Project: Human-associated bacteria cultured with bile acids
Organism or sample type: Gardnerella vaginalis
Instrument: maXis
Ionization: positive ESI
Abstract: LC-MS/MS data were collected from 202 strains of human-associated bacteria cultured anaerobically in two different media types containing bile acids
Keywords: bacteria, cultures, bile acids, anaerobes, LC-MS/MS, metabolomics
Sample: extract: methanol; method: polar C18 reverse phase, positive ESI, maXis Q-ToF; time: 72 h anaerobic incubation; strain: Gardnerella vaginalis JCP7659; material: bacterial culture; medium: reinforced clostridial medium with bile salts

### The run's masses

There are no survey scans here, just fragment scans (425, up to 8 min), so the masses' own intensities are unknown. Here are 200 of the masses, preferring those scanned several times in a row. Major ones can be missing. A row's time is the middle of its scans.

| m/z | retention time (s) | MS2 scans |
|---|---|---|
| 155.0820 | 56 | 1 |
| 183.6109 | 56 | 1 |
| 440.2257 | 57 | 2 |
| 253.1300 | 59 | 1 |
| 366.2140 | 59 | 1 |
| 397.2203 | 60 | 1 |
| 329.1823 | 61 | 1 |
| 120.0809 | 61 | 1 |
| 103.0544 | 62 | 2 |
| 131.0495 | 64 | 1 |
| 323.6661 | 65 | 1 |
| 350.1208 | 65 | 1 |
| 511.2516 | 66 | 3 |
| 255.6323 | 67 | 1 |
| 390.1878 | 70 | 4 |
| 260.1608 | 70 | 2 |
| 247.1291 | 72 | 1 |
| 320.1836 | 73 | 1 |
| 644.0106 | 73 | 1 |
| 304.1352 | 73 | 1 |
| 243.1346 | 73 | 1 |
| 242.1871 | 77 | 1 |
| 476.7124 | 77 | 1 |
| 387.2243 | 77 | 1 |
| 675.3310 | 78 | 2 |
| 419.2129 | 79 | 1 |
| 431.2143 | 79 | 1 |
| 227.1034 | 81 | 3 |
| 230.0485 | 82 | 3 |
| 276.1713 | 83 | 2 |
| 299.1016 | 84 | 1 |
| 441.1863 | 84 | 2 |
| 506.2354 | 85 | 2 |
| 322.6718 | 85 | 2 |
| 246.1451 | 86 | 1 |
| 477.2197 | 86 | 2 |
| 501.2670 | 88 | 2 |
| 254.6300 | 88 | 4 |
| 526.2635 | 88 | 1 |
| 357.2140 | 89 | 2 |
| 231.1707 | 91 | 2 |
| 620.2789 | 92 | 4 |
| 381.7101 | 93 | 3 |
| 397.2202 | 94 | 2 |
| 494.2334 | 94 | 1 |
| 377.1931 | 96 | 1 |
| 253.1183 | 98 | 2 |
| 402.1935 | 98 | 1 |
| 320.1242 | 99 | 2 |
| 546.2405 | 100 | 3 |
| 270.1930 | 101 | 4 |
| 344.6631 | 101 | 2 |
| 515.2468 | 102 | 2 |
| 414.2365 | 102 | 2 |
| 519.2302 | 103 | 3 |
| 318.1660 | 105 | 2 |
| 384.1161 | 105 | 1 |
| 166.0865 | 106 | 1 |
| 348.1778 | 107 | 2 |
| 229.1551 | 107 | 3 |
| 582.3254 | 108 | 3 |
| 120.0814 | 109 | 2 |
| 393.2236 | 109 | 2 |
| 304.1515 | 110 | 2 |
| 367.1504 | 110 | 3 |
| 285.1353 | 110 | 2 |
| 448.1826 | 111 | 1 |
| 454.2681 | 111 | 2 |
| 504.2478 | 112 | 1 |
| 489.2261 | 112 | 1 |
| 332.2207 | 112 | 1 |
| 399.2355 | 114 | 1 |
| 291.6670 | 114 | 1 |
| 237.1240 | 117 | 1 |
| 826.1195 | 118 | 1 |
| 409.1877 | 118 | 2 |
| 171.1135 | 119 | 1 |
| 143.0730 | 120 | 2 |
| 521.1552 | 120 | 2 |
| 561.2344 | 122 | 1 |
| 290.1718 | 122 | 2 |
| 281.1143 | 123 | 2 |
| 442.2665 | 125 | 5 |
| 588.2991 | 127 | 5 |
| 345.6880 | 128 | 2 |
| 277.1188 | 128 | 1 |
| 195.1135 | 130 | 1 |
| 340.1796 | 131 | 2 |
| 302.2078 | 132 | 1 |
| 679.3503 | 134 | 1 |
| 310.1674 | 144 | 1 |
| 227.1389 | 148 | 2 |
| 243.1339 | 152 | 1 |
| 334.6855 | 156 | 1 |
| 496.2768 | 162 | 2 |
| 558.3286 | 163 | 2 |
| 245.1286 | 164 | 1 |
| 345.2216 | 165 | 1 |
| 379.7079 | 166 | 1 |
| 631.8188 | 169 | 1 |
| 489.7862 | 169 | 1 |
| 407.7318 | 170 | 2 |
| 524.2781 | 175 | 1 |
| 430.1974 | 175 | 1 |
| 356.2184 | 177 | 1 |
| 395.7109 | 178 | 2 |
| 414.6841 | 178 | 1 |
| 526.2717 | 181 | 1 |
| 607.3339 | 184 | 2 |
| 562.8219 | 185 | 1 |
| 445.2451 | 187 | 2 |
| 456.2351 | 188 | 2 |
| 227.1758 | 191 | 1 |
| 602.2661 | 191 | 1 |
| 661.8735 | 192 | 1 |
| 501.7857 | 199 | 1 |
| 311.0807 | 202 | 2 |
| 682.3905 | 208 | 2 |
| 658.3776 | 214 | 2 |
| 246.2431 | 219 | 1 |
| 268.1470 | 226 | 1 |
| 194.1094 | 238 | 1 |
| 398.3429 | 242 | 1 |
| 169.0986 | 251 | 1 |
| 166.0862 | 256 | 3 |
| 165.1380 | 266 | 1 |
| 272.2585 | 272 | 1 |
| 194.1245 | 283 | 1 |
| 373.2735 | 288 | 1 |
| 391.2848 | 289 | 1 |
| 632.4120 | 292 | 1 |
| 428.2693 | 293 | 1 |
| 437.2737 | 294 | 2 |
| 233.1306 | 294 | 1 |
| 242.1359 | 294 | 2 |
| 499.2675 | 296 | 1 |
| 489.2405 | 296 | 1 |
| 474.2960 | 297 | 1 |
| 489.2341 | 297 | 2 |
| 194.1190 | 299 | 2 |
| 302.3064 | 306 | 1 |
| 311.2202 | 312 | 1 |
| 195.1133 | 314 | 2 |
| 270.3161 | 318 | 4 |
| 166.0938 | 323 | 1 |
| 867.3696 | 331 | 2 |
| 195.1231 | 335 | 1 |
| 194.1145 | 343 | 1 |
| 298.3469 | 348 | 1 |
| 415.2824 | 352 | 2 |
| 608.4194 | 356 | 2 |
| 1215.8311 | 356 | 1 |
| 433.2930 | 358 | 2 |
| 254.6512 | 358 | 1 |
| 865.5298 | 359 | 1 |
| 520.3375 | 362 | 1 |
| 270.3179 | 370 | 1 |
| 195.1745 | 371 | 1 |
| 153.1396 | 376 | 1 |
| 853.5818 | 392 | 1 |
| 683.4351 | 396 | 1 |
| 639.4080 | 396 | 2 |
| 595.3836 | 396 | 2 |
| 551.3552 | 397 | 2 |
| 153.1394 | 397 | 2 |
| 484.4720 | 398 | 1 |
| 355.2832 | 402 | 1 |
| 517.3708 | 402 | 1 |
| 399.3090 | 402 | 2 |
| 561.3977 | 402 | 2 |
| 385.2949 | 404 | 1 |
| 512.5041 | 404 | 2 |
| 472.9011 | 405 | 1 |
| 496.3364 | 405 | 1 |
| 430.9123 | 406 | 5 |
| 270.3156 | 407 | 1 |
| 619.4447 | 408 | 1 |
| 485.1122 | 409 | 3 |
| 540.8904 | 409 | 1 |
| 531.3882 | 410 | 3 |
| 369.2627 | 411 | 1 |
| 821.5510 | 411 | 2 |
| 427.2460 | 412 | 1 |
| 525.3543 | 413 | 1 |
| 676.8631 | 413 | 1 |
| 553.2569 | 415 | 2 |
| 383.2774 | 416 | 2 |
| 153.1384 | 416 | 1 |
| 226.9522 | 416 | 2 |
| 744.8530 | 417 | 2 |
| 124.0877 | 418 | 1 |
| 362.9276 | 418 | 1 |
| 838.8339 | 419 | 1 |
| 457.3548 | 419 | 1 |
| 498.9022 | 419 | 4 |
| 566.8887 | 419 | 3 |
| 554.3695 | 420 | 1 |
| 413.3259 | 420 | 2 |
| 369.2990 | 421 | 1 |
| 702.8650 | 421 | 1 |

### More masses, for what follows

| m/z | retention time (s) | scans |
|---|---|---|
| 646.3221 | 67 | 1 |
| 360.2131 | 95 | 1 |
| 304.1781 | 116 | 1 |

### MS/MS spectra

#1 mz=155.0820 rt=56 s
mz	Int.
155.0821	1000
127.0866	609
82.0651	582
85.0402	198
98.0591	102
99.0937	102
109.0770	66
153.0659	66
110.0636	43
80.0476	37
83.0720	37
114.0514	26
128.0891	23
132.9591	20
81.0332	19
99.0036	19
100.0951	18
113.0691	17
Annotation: Likely Cyclo-prolylglycine, O=C1NCC(=O)N2CCCC12 or a close isomer (C7H10N2O2, [M+H]+). Estimated probability 0.79. Likely class: Carboxylic acids and derivatives.
Peak formulas, by exact mass:
  155.0821: C7H11N2O2+ (precursor)
  127.0866: C6H11N2O+
  109.0770: C6H9N2+
  98.0591: C5H8NO+
  85.0402: C3H5N2O+
  82.0651: C5H8N+

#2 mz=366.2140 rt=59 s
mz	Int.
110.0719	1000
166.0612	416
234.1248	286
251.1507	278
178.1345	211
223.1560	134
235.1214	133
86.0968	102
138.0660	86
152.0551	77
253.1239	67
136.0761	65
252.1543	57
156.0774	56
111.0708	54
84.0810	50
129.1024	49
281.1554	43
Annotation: [M+H]+ of C17H27N5O4; a weak lead is CCC(C)C(N)C(=O)NC(Cc1cnc[nH]1)C(=O)N1CCCC1C(=O)O or something close to it. Estimated probability 0.52.
Peak formulas, by exact mass:
  251.1507: C12H19N4O2+
  235.1214: C13H17NO3+•
  223.1560: C11H19N4O+
  178.1345: C10H16N3+
  166.0612: C7H8N3O2+
  156.0774: C6H10N3O2+
  138.0660: C6H8N3O+
  136.0761: C8H10NO+
  129.1024: C6H13N2O+
  110.0719: C5H8N3+
  86.0968: C5H12N+
  84.0810: C5H10N+

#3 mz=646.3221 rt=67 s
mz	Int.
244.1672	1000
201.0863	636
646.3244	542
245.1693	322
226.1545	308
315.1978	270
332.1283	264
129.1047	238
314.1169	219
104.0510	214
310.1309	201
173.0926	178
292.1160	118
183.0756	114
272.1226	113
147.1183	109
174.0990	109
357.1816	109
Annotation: [M+H]+ of C27H47N7O9S; a weak lead is CSCCC(NC(=O)C(C)NC(=O)C(N)CCC(=O)O)C(=O)NC(C)C(=O)N1CCCC1C(=O)NC(CCCCN)C(=O)O or something close to it. Estimated probability 0.62. Likely class: Polypeptides. This scan alone may not settle the call.
Peak formulas, by exact mass:
  646.3244: C27H48N7O9S+ (precursor)
  226.1545: C11H20N3O2+
  201.0863: C8H13N2O4+
  183.0756: C8H11N2O3+
  174.0990: C5H12N5O2+
  173.0926: C7H13N2O3+

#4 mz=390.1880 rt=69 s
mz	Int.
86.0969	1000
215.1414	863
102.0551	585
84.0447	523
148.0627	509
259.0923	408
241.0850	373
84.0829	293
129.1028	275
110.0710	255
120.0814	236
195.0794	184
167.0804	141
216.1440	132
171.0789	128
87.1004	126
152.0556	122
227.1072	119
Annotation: Ion C16H28N3O8+, likely [M+H]+ of C16H27N3O8; structure open. Estimated probability 0.95.
Peak formulas, by exact mass:
  259.0923: C10H15N2O6+
  241.0850: C15H13O3+
  227.1072: C15H15O2+
  215.1414: C13H17N3+•
  171.0789: C10H9N3+•
  152.0556: C4H10NO5+
  148.0627: C8H8N2O+•
  129.1028: C6H13N2O+
  120.0814: C8H10N+
  110.0710: C5H8N3+
  102.0551: C4H8NO2+
  86.0969: C5H12N+
  84.0447: C4H6NO+
Chance of each structure for C16H27N3O8 [M+H]+:
  Ile-Glu-Glu, CCC(C)C(N)C(=O)NC(CCC(=O)O)C(=O)NC(CCC(=O)O)C(=O)O, p=8%
  Leu-Glu-Glu, CC(C)CC(N)C(=O)NC(CCC(=O)O)C(=O)NC(CCC(=O)O)C(=O)O, p=6%
  other, p=86%

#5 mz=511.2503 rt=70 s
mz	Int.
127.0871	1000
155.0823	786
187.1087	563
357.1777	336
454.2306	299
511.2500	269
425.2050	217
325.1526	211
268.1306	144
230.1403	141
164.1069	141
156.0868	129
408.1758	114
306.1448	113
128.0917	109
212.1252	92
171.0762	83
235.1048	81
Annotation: [M+H]+ of C22H34N6O8; a weak lead is CC(NC(=O)C1CCCN1C(=O)CNC(=O)C1CC(O)CN1C(=O)C1CCCN1C(=O)CN)C(=O)O or something close to it. Estimated probability 0.68.
Peak formulas, by exact mass:
  511.2500: C22H35N6O8+ (precursor)
  454.2306: C20H32N5O7+
  408.1758: C19H26N3O7+
  357.1777: C15H25N4O6+
  306.1448: C15H20N3O4+
  230.1403: C12H16N5+
  212.1252: C6H18N3O5+
  187.1087: C8H15N2O3+
  171.0762: C7H11N2O3+
  164.1069: C10H14NO+
  155.0823: C7H11N2O2+
  127.0871: C6H11N2O+

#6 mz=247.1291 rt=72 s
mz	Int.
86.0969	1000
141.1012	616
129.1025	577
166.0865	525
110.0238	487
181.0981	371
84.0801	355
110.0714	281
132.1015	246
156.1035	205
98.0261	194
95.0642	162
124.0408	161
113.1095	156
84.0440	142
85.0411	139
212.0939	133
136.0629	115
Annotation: Likely aspartylleucine, CC(C)CC(NC(=O)C(N)CC(=O)O)C(=O)O or a close isomer (C10H18N2O5, [M+H]+). Estimated probability 0.77. Likely class: Carboxylic acids and derivatives.
Peak formulas, by exact mass:
  181.0981: C9H13N2O2+
  166.0865: C9H12NO2+
  136.0629: C7H8N2O+•
  132.1015: C6H14NO2+
  129.1025: C6H13N2O+
  110.0238: C5H4NO2+
  86.0969: C5H12N+
  84.0801: C5H10N+
  84.0440: C4H6NO+
Chance of each structure for C10H18N2O5 [M+H]+:
  aspartylleucine, CC(C)CC(NC(=O)C(N)CC(=O)O)C(=O)O, p=36%
  Asp-Ile, CCC(C)C(NC(=O)C(N)CC(=O)O)C(=O)O, p=4%
  other, p=60%

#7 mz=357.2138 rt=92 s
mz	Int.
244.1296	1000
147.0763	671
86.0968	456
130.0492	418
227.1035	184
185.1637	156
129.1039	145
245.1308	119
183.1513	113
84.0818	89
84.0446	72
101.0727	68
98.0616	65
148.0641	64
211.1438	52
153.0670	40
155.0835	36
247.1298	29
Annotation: [M+H]+ of C16H28N4O5; a weak lead is Ile-Pro-Gln, CCC(C)C(N)C(=O)N1CCCC1C(=O)NC(CCC(N)=O)C(=O)O or something close to it. Estimated probability 0.52.
Peak formulas, by exact mass:
  244.1296: C10H18N3O4+
  227.1035: C10H15N2O4+
  211.1438: C11H19N2O2+
  185.1637: C10H21N2O+
  147.0763: C5H11N2O3+
  130.0492: C5H8NO3+
  86.0968: C5H12N+
  84.0446: C4H6NO+
Chance of each structure for C16H28N4O5 [M+H]+:
  Ile-Pro-Gln, CCC(C)C(N)C(=O)N1CCCC1C(=O)NC(CCC(N)=O)C(=O)O, p=38%
  Leu-Pro-Gln, CC(C)CC(N)C(=O)N1CCCC1C(=O)NC(CCC(N)=O)C(=O)O, p=20%
  other, p=42%

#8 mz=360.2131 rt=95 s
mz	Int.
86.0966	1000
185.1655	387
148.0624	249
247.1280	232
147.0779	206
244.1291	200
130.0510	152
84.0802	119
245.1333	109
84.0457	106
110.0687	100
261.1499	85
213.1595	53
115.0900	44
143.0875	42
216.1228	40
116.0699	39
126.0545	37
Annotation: [M+H]+ of C16H29N3O6; a weak lead is Leu-Val-Glu, CC(C)CC(N)C(=O)NC(C(=O)NC(CCC(=O)O)C(=O)O)C(C)C or something close to it. Estimated probability 0.52.
Peak formulas, by exact mass:
  247.1280: C10H19N2O5+
  244.1291: C10H18N3O4+
  213.1595: C11H21N2O2+
  185.1655: C10H21N2O+
  148.0624: C8H8N2O+•
  86.0966: C5H12N+
  84.0802: C5H10N+
Chance of each structure for C16H29N3O6 [M+H]+:
  Leu-Val-Glu, CC(C)CC(N)C(=O)NC(C(=O)NC(CCC(=O)O)C(=O)O)C(C)C, p=29%
  Ile-Val-Glu, CCC(C)C(N)C(=O)NC(C(=O)NC(CCC(=O)O)C(=O)O)C(C)C, p=13%
  other, p=58%

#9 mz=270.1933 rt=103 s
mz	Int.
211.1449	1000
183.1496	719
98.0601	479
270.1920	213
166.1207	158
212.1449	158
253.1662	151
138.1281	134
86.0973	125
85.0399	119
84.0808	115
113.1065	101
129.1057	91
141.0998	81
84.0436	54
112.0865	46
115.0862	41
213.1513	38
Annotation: Ion C12H24N5O2+, likely [M+H]+ of C12H23N5O2; structure open. Estimated probability 0.95. Likely class: Carboxylic acids and derivatives.
Peak formulas, by exact mass:
  270.1920: C12H24N5O2+ (precursor)
  253.1662: C12H21N4O2+
  211.1449: C11H19N2O2+
  183.1496: C10H19N2O+
  166.1207: C8H14N4+•
  138.1281: C9H16N+
  115.0862: C5H11N2O+
  113.1065: C6H13N2+
  112.0865: C5H10N3+
  98.0601: C5H8NO+
  86.0973: C5H12N+
  85.0399: C3H5N2O+
  84.0808: C5H10N+
  84.0436: C4H6NO+
Chance of each structure for C12H23N5O2 [M+H]+:
  cyclo(L-Leu-Arg), CC(C)CC1NC(=O)C(CCCNC(=N)N)NC1=O, p=44%
  CCC(C)C1NC(=O)C(CCCNC(=N)N)NC1=O (in silico), p=7%
  other, p=49%

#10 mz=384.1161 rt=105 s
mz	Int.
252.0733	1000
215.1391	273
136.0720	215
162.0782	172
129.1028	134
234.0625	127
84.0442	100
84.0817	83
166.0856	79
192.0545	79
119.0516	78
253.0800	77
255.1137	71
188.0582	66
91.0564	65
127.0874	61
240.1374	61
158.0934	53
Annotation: [M+H]+ of C14H17N5O8; best candidate, uncertain: S-N6-succinyladenosine, O=C(O)CC(Nc1ncnc2c1ncn2C1OC(CO)C(O)C1O)C(=O)O. Estimated probability 0.51. Likely class: Purine nucleosides.
Peak formulas, by exact mass:
  252.0733: C9H10N5O4+
  234.0625: C9H8N5O3+
  166.0856: C9H12NO2+
  162.0782: C7H8N5+
  136.0720: C3H10N3O3+
  129.1028: C6H13N2O+
  127.0874: C6H11N2O+
  84.0817: C5H10N+
  84.0442: C4H6NO+
Chance of each structure for C14H17N5O8 [M+H]+:
  S-N6-succinyladenosine, O=C(O)CC(Nc1ncnc2c1ncn2C1OC(CO)C(O)C1O)C(=O)O, p=51%
  other, p=49%

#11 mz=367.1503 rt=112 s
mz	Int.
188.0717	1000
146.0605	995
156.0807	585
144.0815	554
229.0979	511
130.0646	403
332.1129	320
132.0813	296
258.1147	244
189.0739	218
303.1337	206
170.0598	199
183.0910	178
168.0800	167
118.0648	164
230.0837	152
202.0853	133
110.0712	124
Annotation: Formula C17H22N2O7, ion [M+H]+. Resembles 1-beta-D-Glucopyranosyl-L-tryptophan (NC(Cc1cn(C2OC(CO)C(O)C(O)C2O)c2ccccc12)C(=O)O) but not peak for peak; possibly an isomer. (Nucleosides, nucleotides, and analogues / Nucleoside and nucleotide analogues).
Peak formulas, by exact mass:
  332.1129: C17H18NO6+
  303.1337: C16H19N2O4+
  230.0837: C16H10N2+•
  229.0979: C13H13N2O2+
  202.0853: C12H12NO2+
  188.0717: C11H10NO2+
  183.0910: C12H11N2+
  170.0598: C11H8NO+
  168.0800: C12H10N+
  156.0807: C11H10N+
  146.0605: C9H8NO+
  144.0815: C10H10N+
  132.0813: C9H10N+
  130.0646: C9H8N+
  118.0648: C8H8N+

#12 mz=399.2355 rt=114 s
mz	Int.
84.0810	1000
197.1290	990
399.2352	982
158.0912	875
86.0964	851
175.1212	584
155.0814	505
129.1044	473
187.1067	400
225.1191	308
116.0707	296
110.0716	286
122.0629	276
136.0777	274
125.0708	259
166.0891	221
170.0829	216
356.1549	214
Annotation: [M+H]+ of C17H30N6O5; a weak lead is Pyroglutamylisoleucylarginine, CCC(C)C(NC(=O)C1CCC(=O)N1)C(=O)NC(CCCN=C(N)N)C(=O)O or something close to it. This scan alone may not settle the call. Estimated probability 0.54.
Peak formulas, by exact mass:
  399.2352: C17H31N6O5+ (precursor)
  225.1191: C6H17N4O5+
  197.1290: C10H17N2O2+
  170.0829: C11H10N2+•
  155.0814: C7H11N2O2+
  125.0708: C6H9N2O+
  116.0707: C5H10NO2+
  110.0716: C5H8N3+
  86.0964: C5H12N+
  84.0810: C5H10N+
Chance of each structure for C17H30N6O5 [M+H]+:
  Pyroglutamylisoleucylarginine, CCC(C)C(NC(=O)C1CCC(=O)N1)C(=O)NC(CCCN=C(N)N)C(=O)O, p=12%
  CC(C)CC(NC(=O)C1CCC(=O)N1)C(=O)NC(CCCN=C(N)N)C(=O)O, p=8%
  other, p=80%

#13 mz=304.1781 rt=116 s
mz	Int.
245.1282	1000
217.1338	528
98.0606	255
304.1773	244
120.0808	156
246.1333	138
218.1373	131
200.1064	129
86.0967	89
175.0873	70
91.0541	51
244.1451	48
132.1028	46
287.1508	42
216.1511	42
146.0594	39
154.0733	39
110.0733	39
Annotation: Likely N=C(N)NCCCC1NC(=O)C(Cc2ccccc2)NC1=O or a close isomer (C15H21N5O2, [M+H]+). Estimated probability 0.74. Likely class: Carboxylic acids and derivatives.
Peak formulas, by exact mass:
  304.1773: C15H22N5O2+ (precursor)
  287.1508: C15H19N4O2+
  245.1282: C14H17N2O2+
  244.1451: C14H18N3O+
  217.1338: C13H17N2O+
  200.1064: C13H14NO+
  175.0873: C10H11N2O+
  132.1028: C6H14NO2+
  120.0808: C8H10N+
  98.0606: C5H8NO+
  91.0541: C7H7+
  86.0967: C5H12N+

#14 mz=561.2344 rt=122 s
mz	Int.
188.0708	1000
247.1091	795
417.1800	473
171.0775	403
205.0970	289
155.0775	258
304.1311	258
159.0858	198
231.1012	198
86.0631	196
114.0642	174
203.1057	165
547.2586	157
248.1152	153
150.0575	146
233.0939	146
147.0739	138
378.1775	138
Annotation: Likely phosphoramidon, CC(C)CC(NP(=O)(O)OC1OC(C)C(O)C(O)C1O)C(=O)NC(Cc1c[nH]c2ccccc12)C(=O)O or a close isomer (C23H34N3O10P, [M+NH4]+). This scan alone may not settle the call. Estimated probability 0.79.
Peak formulas, by exact mass:
  417.1800: C18H30N2O7P+
  304.1311: C13H23NO5P+
  205.0970: C11H13N2O2+
  188.0708: C11H10NO2+
  171.0775: C5H16O4P+
Chance of each structure for C23H34N3O10P [M+NH4]+:
  phosphoramidon, CC(C)CC(NP(=O)(O)OC1OC(C)C(O)C(O)C1O)C(=O)NC(Cc1c[nH]c2ccccc12)C(=O)O, p=40%
  other, p=60%

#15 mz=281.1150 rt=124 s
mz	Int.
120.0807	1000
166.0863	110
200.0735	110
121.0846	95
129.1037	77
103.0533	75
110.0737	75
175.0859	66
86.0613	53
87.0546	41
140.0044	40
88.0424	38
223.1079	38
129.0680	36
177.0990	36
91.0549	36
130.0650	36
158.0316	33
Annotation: [M+H]+ of C13H16N2O5: Asp-Phe, NC(CC(=O)O)C(=O)NC(Cc1ccccc1)C(=O)O, or an isomer much like it. Estimated probability 0.92. Likely class: Carboxylic acids and derivatives.
Peak formulas, by exact mass:
  175.0859: C10H11N2O+
  166.0863: C9H12NO2+
  120.0807: C8H10N+
  103.0533: C8H7+
  87.0546: C3H7N2O+

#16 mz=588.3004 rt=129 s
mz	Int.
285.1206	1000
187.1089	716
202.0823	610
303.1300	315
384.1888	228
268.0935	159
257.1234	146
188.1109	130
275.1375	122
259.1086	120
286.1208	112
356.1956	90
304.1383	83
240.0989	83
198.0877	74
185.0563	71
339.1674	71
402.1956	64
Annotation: Ion C24H42N7O10+, likely [M+H]+ of C24H41N7O10; structure open. Estimated probability 0.94. Likely class: Carboxylic acids and derivatives.
Peak formulas, by exact mass:
  384.1888: C16H26N5O6+
  339.1674: C15H23N4O5+
  304.1383: C13H22NO7+
  259.1086: C14H15N2O3+
  202.0823: C7H12N3O4+
  198.0877: C8H12N3O3+

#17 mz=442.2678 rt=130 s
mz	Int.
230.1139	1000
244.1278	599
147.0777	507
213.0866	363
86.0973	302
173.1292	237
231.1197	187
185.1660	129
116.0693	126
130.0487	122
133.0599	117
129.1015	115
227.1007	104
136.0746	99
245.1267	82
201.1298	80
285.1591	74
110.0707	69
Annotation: Ion C20H36N5O6+, likely [M+H]+ of C20H35N5O6; structure open. Estimated probability 0.94.
Peak formulas, by exact mass:
  285.1591: C17H21N2O2+
  244.1278: C10H18N3O4+
  230.1139: C9H16N3O4+
  227.1007: C8H13N5O3+•
  213.0866: C9H13N2O4+
  173.1292: C8H17N2O2+
  133.0599: C4H9N2O3+
  129.1015: C6H13N2O+
  110.0707: C5H8N3+
  86.0973: C5H12N+
Chance of each structure for C20H35N5O6 [M+H]+:
  CCC(C)C(N)C(=O)NC(C(=O)N1CCCC1C(=O)NC(CC(N)=O)C(=O)O)C(C)C (in silico), p=9%
  CC(C)CC(N)C(=O)NC(C(=O)N1CCCC1C(=O)NC(CC(N)=O)C(=O)O)C(C)C (in silico), p=6%
  other, p=85%

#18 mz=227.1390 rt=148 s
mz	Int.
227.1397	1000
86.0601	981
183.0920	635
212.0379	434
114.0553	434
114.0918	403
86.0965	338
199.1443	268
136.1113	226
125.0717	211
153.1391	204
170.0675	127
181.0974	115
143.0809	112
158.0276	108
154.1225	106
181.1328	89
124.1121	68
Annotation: Likely cyclo(L-Leu-L-4-Hyp), CC(C)CC1NC(=O)C2CC(O)CN2C1=O or a close isomer (C11H18N2O3, [M+H]+). Estimated probability 0.82. Likely class: Carboxylic acids and derivatives.
Peak formulas, by exact mass:
  227.1397: C11H19N2O3+ (precursor)
  199.1443: C10H19N2O2+
  181.1328: C10H17N2O+
  181.0974: C9H13N2O2+
  154.1225: C9H16NO+
  153.1391: C9H17N2+
  143.0809: C6H11N2O2+
  136.1113: C9H14N+
  125.0717: C6H9N2O+
  124.1121: C8H14N+
  114.0918: C6H12NO+
  114.0553: C5H8NO2+
  86.0965: C5H12N+
  86.0601: C4H8NO+
Chance of each structure for C11H18N2O3 [M+H]+:
  cyclo(L-Leu-L-4-Hyp), CC(C)CC1NC(=O)C2CC(O)CN2C1=O, p=26%
  CC(C)CC1NC(=O)C2C(O)CCN2C1=O, p=13%
  CCC(C)C1NC(=O)C2CC(O)CN2C1=O, p=5%
  other, p=56%

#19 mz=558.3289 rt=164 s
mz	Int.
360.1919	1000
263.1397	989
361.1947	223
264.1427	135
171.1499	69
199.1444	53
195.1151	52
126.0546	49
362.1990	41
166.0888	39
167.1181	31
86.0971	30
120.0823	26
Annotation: Likely CC(C)C(N)C(=O)NC(C(=O)N1CCCC1C(=O)N1CCCC1C(=O)NC(Cc1ccccc1)C(=O)O)C(C)C or a close isomer (C29H43N5O6, [M+H]+). Estimated probability 0.78. Likely class: Polypeptides.
Peak formulas, by exact mass:
  360.1919: C19H26N3O4+
  263.1397: C14H19N2O3+
  199.1444: C10H19N2O2+
  171.1499: C9H19N2O+
  126.0546: C6H8NO2+

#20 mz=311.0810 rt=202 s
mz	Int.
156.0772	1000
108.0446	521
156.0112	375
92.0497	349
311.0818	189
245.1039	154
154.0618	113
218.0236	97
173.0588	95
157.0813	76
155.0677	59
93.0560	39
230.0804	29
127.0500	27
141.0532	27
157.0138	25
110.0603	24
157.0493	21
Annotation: Sulfadimethoxine, C12H14N4O4S, [M+H]+, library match (level 2). SMILES COc1cc(NS(=O)(=O)c2ccc(N)cc2)nc(OC)n1 Ambiguous: Sulfadoxine (COc1ncnc(NS(=O)(=O)c2ccc(N)cc2)c1OC) fits too. Compound class: Benzenoids / Benzene and substituted derivatives.
Peak formulas, by exact mass:
  311.0818: C12H15N4O4S+ (precursor)
  245.1039: C12H13N4O2+
  218.0236: C6H8N3O4S+
  156.0772: C6H10N3O2+
  156.0112: C6H6NO2S+
  154.0618: C6H8N3O2+
  127.0500: C5H7N2O2+
  110.0603: C6H8NO+
  108.0446: C6H6NO+
  92.0497: C6H6N+

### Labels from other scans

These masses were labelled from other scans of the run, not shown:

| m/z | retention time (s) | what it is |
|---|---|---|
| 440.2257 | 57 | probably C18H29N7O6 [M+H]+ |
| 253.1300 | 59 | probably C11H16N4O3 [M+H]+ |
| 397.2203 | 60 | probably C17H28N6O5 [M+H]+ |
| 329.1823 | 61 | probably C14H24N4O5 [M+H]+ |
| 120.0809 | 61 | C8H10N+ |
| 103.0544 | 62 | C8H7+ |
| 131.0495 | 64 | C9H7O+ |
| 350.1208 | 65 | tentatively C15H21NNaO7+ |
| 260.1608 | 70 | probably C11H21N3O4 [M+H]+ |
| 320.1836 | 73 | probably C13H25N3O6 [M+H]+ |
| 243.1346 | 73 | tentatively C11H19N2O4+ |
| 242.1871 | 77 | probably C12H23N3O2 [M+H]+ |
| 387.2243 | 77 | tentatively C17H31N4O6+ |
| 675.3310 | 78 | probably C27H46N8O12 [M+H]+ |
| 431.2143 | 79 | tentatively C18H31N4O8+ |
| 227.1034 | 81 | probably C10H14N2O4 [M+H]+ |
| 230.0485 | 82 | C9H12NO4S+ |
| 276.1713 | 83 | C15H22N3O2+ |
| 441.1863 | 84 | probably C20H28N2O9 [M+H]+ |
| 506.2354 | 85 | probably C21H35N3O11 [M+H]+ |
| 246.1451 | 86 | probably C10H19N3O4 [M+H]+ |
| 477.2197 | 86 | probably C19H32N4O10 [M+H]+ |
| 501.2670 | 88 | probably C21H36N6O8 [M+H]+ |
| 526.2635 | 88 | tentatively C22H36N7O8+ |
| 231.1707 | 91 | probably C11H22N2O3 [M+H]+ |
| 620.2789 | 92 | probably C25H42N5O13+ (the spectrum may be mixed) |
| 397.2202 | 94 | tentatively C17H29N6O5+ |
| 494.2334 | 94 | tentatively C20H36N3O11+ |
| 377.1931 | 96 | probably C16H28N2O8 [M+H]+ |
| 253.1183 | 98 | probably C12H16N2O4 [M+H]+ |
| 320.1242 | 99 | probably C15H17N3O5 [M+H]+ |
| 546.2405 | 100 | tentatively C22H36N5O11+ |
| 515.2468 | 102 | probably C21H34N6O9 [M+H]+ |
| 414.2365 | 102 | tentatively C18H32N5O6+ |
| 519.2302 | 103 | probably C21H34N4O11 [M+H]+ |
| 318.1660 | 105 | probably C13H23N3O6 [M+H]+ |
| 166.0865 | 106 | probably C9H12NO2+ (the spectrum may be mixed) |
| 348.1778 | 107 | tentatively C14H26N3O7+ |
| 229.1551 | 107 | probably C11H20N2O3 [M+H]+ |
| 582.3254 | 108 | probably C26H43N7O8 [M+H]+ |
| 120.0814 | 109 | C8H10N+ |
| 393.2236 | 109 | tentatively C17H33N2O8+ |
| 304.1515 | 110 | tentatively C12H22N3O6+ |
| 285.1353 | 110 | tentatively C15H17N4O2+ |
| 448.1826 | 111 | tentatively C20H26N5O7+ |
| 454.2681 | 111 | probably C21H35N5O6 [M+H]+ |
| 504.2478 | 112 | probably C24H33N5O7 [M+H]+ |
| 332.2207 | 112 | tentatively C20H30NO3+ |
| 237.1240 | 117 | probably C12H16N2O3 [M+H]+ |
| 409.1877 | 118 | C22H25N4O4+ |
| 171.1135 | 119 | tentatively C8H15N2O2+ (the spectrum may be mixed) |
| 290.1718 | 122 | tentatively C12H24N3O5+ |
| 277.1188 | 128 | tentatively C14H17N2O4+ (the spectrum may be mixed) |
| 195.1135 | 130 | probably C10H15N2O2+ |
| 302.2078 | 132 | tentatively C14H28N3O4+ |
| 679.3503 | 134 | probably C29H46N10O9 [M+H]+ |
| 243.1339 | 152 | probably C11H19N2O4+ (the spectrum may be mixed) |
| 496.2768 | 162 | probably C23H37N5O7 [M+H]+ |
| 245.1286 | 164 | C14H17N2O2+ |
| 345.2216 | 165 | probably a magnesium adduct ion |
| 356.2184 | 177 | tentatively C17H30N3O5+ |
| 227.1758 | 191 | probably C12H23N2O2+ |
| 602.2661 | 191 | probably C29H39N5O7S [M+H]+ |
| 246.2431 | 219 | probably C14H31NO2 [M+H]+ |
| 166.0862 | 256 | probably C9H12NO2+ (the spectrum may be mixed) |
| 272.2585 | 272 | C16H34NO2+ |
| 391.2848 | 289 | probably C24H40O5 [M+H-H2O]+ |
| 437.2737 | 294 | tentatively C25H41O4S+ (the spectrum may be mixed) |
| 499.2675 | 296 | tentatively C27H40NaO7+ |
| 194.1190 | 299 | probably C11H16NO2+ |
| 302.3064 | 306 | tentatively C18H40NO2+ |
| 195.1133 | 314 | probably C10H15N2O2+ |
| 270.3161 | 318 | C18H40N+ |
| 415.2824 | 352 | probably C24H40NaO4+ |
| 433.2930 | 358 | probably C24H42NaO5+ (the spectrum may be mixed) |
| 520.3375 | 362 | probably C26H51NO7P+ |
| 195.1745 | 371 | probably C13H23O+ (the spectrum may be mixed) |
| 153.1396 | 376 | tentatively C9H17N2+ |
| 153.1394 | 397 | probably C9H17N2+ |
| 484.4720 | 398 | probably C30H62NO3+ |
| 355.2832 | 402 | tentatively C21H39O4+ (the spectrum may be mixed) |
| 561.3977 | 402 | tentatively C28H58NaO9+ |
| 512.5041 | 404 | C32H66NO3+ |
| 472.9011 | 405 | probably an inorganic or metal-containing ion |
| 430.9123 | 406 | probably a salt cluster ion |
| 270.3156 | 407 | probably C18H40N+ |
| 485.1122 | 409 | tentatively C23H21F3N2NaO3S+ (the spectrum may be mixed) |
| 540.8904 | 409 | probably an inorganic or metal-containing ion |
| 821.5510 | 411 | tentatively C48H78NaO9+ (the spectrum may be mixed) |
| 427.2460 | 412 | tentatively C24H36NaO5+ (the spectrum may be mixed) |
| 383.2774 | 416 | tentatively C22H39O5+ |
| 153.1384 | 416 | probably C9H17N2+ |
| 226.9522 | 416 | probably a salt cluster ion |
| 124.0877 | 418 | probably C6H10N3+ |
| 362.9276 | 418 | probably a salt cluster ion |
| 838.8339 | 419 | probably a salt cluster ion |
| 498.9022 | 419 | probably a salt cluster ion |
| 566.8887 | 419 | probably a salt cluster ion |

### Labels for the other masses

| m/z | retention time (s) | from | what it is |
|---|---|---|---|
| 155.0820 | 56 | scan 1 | likely Cyclo-prolylglycine or an isomer, C7H10N2O2 [M+H]+ |
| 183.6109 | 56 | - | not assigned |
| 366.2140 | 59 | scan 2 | tentatively CCC(C)C(N)C(=O)NC(Cc1cnc[nH]1)C(=O)N1CCCC1C(=O)O or an isomer, C17H27N5O4 [M+H]+ |
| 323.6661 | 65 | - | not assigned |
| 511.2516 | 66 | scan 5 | tentatively CC(NC(=O)C1CCCN1C(=O)CNC(=O)C1CC(O)CN1C(=O)C1CCCN1C(=O)CN)C(=O)O or an isomer, C22H34N6O8 [M+H]+ |
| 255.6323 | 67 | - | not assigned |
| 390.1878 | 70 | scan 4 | probably C16H27N3O8 [M+H]+ |
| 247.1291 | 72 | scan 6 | likely aspartylleucine or an isomer, C10H18N2O5 [M+H]+ |
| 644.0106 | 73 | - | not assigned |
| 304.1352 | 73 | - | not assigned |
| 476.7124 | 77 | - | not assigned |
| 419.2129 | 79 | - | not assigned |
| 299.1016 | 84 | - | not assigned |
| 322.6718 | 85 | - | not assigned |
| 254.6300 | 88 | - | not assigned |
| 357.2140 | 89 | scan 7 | tentatively Ile-Pro-Gln or an isomer, C16H28N4O5 [M+H]+ |
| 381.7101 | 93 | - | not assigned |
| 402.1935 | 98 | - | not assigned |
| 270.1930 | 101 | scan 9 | probably C12H23N5O2 [M+H]+ |
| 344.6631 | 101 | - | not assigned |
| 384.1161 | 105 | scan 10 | tentatively S-N6-succinyladenosine, C14H17N5O8 [M+H]+ |
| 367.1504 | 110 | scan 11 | tentatively 1-beta-D-Glucopyranosyl-L-tryptophan or an isomer, C17H22N2O7 [M+H]+ |
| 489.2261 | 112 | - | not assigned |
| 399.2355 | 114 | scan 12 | tentatively Pyroglutamylisoleucylarginine or an isomer, C17H30N6O5 [M+H]+ |
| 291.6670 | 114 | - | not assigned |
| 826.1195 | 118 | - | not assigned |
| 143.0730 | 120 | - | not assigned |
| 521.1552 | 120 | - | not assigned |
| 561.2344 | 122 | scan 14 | likely phosphoramidon or an isomer, C23H34N3O10P [M+NH4]+ |
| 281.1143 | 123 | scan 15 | Asp-Phe or an isomer, C13H16N2O5 [M+H]+ |
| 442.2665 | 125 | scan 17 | probably C20H35N5O6 [M+H]+ |
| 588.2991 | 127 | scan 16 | probably C24H41N7O10 [M+H]+ |
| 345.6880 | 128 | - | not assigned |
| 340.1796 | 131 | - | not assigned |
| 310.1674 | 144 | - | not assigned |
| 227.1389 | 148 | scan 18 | likely cyclo(L-Leu-L-4-Hyp) or an isomer, C11H18N2O3 [M+H]+ |
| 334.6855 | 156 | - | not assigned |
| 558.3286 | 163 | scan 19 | likely CC(C)C(N)C(=O)NC(C(=O)N1CCCC1C(=O)N1CCCC1C(=O)NC(Cc1ccccc1)C(=O)O)C(C)C or an isomer, C29H43N5O6 [M+H]+ |
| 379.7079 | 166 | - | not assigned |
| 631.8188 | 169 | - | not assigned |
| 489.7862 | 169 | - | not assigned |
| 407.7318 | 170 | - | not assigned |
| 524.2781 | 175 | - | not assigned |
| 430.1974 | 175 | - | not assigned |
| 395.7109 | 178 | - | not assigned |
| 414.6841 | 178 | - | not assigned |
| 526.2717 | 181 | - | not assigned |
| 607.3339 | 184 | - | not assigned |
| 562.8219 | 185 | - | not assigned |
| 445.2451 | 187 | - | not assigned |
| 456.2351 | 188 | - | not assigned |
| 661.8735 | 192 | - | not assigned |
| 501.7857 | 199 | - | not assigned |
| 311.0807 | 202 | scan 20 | putatively Sulfadimethoxine or an isomer, C12H14N4O4S [M+H]+, often an added standard |
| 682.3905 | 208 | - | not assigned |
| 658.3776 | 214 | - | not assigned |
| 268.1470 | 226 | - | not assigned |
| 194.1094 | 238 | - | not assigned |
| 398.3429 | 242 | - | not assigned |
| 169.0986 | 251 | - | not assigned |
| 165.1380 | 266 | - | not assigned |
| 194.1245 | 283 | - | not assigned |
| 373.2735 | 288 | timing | probably [M+H-2H2O]+ of the molecule that gives 391.2848 (C24H40O5) |
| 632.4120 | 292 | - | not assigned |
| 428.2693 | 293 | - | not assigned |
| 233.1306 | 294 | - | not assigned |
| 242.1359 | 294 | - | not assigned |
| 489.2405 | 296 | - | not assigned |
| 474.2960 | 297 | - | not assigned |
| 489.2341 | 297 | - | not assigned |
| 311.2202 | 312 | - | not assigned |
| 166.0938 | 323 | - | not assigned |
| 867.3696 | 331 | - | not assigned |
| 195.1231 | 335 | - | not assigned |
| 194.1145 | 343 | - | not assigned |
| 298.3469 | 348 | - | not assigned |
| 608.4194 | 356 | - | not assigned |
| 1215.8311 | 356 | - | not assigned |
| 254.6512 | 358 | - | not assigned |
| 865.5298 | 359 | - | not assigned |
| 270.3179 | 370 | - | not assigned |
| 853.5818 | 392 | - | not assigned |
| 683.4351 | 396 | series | likely an ethoxylated polymer, in a series 44.026 Da apart in neutral mass |
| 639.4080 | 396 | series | likely an ethoxylated polymer, in a series 44.026 Da apart in neutral mass |
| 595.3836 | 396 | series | likely an ethoxylated polymer, in a series 44.026 Da apart in neutral mass |
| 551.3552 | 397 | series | likely an ethoxylated polymer, in a series 44.026 Da apart in neutral mass |
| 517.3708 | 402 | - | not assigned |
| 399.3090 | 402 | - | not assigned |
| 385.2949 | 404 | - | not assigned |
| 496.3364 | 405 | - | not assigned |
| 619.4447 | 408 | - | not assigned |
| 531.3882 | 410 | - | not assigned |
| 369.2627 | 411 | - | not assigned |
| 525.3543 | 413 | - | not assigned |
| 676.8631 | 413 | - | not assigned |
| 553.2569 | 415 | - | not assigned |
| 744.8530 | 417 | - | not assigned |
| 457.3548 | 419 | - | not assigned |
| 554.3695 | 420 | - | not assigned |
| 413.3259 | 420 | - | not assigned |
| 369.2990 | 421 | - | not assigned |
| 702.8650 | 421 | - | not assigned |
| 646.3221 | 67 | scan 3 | tentatively CSCCC(NC(=O)C(C)NC(=O)C(N)CCC(=O)O)C(=O)NC(C)C(=O)N1CCCC1C(=O)NC(CCCCN)C(=O)O or an isomer, C27H47N7O9S [M+H]+ |
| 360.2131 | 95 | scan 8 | tentatively Leu-Val-Glu or an isomer, C16H29N3O6 [M+H]+ |
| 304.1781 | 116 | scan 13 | likely N=C(N)NCCCC1NC(=O)C(Cc2ccccc2)NC1=O or an isomer, C15H21N5O2 [M+H]+ |

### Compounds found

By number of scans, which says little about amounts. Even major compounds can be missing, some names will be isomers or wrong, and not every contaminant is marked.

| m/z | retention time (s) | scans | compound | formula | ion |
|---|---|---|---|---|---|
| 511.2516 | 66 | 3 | tentatively CC(NC(=O)C1CCCN1C(=O)CNC(=O)C1CC(O)CN1C(=O)C1CCCN1C(=O)CN)C(=O)O or an isomer | C22H34N6O8 | [M+H]+ |
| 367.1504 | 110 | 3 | tentatively 1-beta-D-Glucopyranosyl-L-tryptophan or an isomer | C17H22N2O7 | [M+H]+ |
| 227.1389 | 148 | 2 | likely cyclo(L-Leu-L-4-Hyp) or an isomer | C11H18N2O3 | [M+H]+ |
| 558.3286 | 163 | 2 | likely CC(C)C(N)C(=O)NC(C(=O)N1CCCC1C(=O)N1CCCC1C(=O)NC(Cc1ccccc1)C(=O)O)C(C)C or an isomer | C29H43N5O6 | [M+H]+ |
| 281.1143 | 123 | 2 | Asp-Phe or an isomer | C13H16N2O5 | [M+H]+ |
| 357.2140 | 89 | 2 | tentatively Ile-Pro-Gln or an isomer | C16H28N4O5 | [M+H]+ |
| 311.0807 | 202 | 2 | putatively Sulfadimethoxine or an isomer, often an added standard | C12H14N4O4S | [M+H]+ |
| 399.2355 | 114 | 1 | tentatively Pyroglutamylisoleucylarginine or an isomer | C17H30N6O5 | [M+H]+ |
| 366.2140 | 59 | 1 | tentatively CCC(C)C(N)C(=O)NC(Cc1cnc[nH]1)C(=O)N1CCCC1C(=O)O or an isomer | C17H27N5O4 | [M+H]+ |
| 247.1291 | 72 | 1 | likely aspartylleucine or an isomer | C10H18N2O5 | [M+H]+ |
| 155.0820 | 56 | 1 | likely Cyclo-prolylglycine or an isomer | C7H10N2O2 | [M+H]+ |
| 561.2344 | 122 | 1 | likely phosphoramidon or an isomer | C23H34N3O10P | [M+NH4]+ |
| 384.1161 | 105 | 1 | tentatively S-N6-succinyladenosine | C14H17N5O8 | [M+H]+ |
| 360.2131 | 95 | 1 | tentatively Leu-Val-Glu or an isomer | C16H29N3O6 | [M+H]+ |
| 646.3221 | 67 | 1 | tentatively CSCCC(NC(=O)C(C)NC(=O)C(N)CCC(=O)O)C(=O)NC(C)C(=O)N1CCCC1C(=O)NC(CCCCN)C(=O)O or an isomer | C27H47N7O9S | [M+H]+ |
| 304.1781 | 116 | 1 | likely N=C(N)NCCCC1NC(=O)C(Cc2ccccc2)NC1=O or an isomer | C15H21N5O2 | [M+H]+ |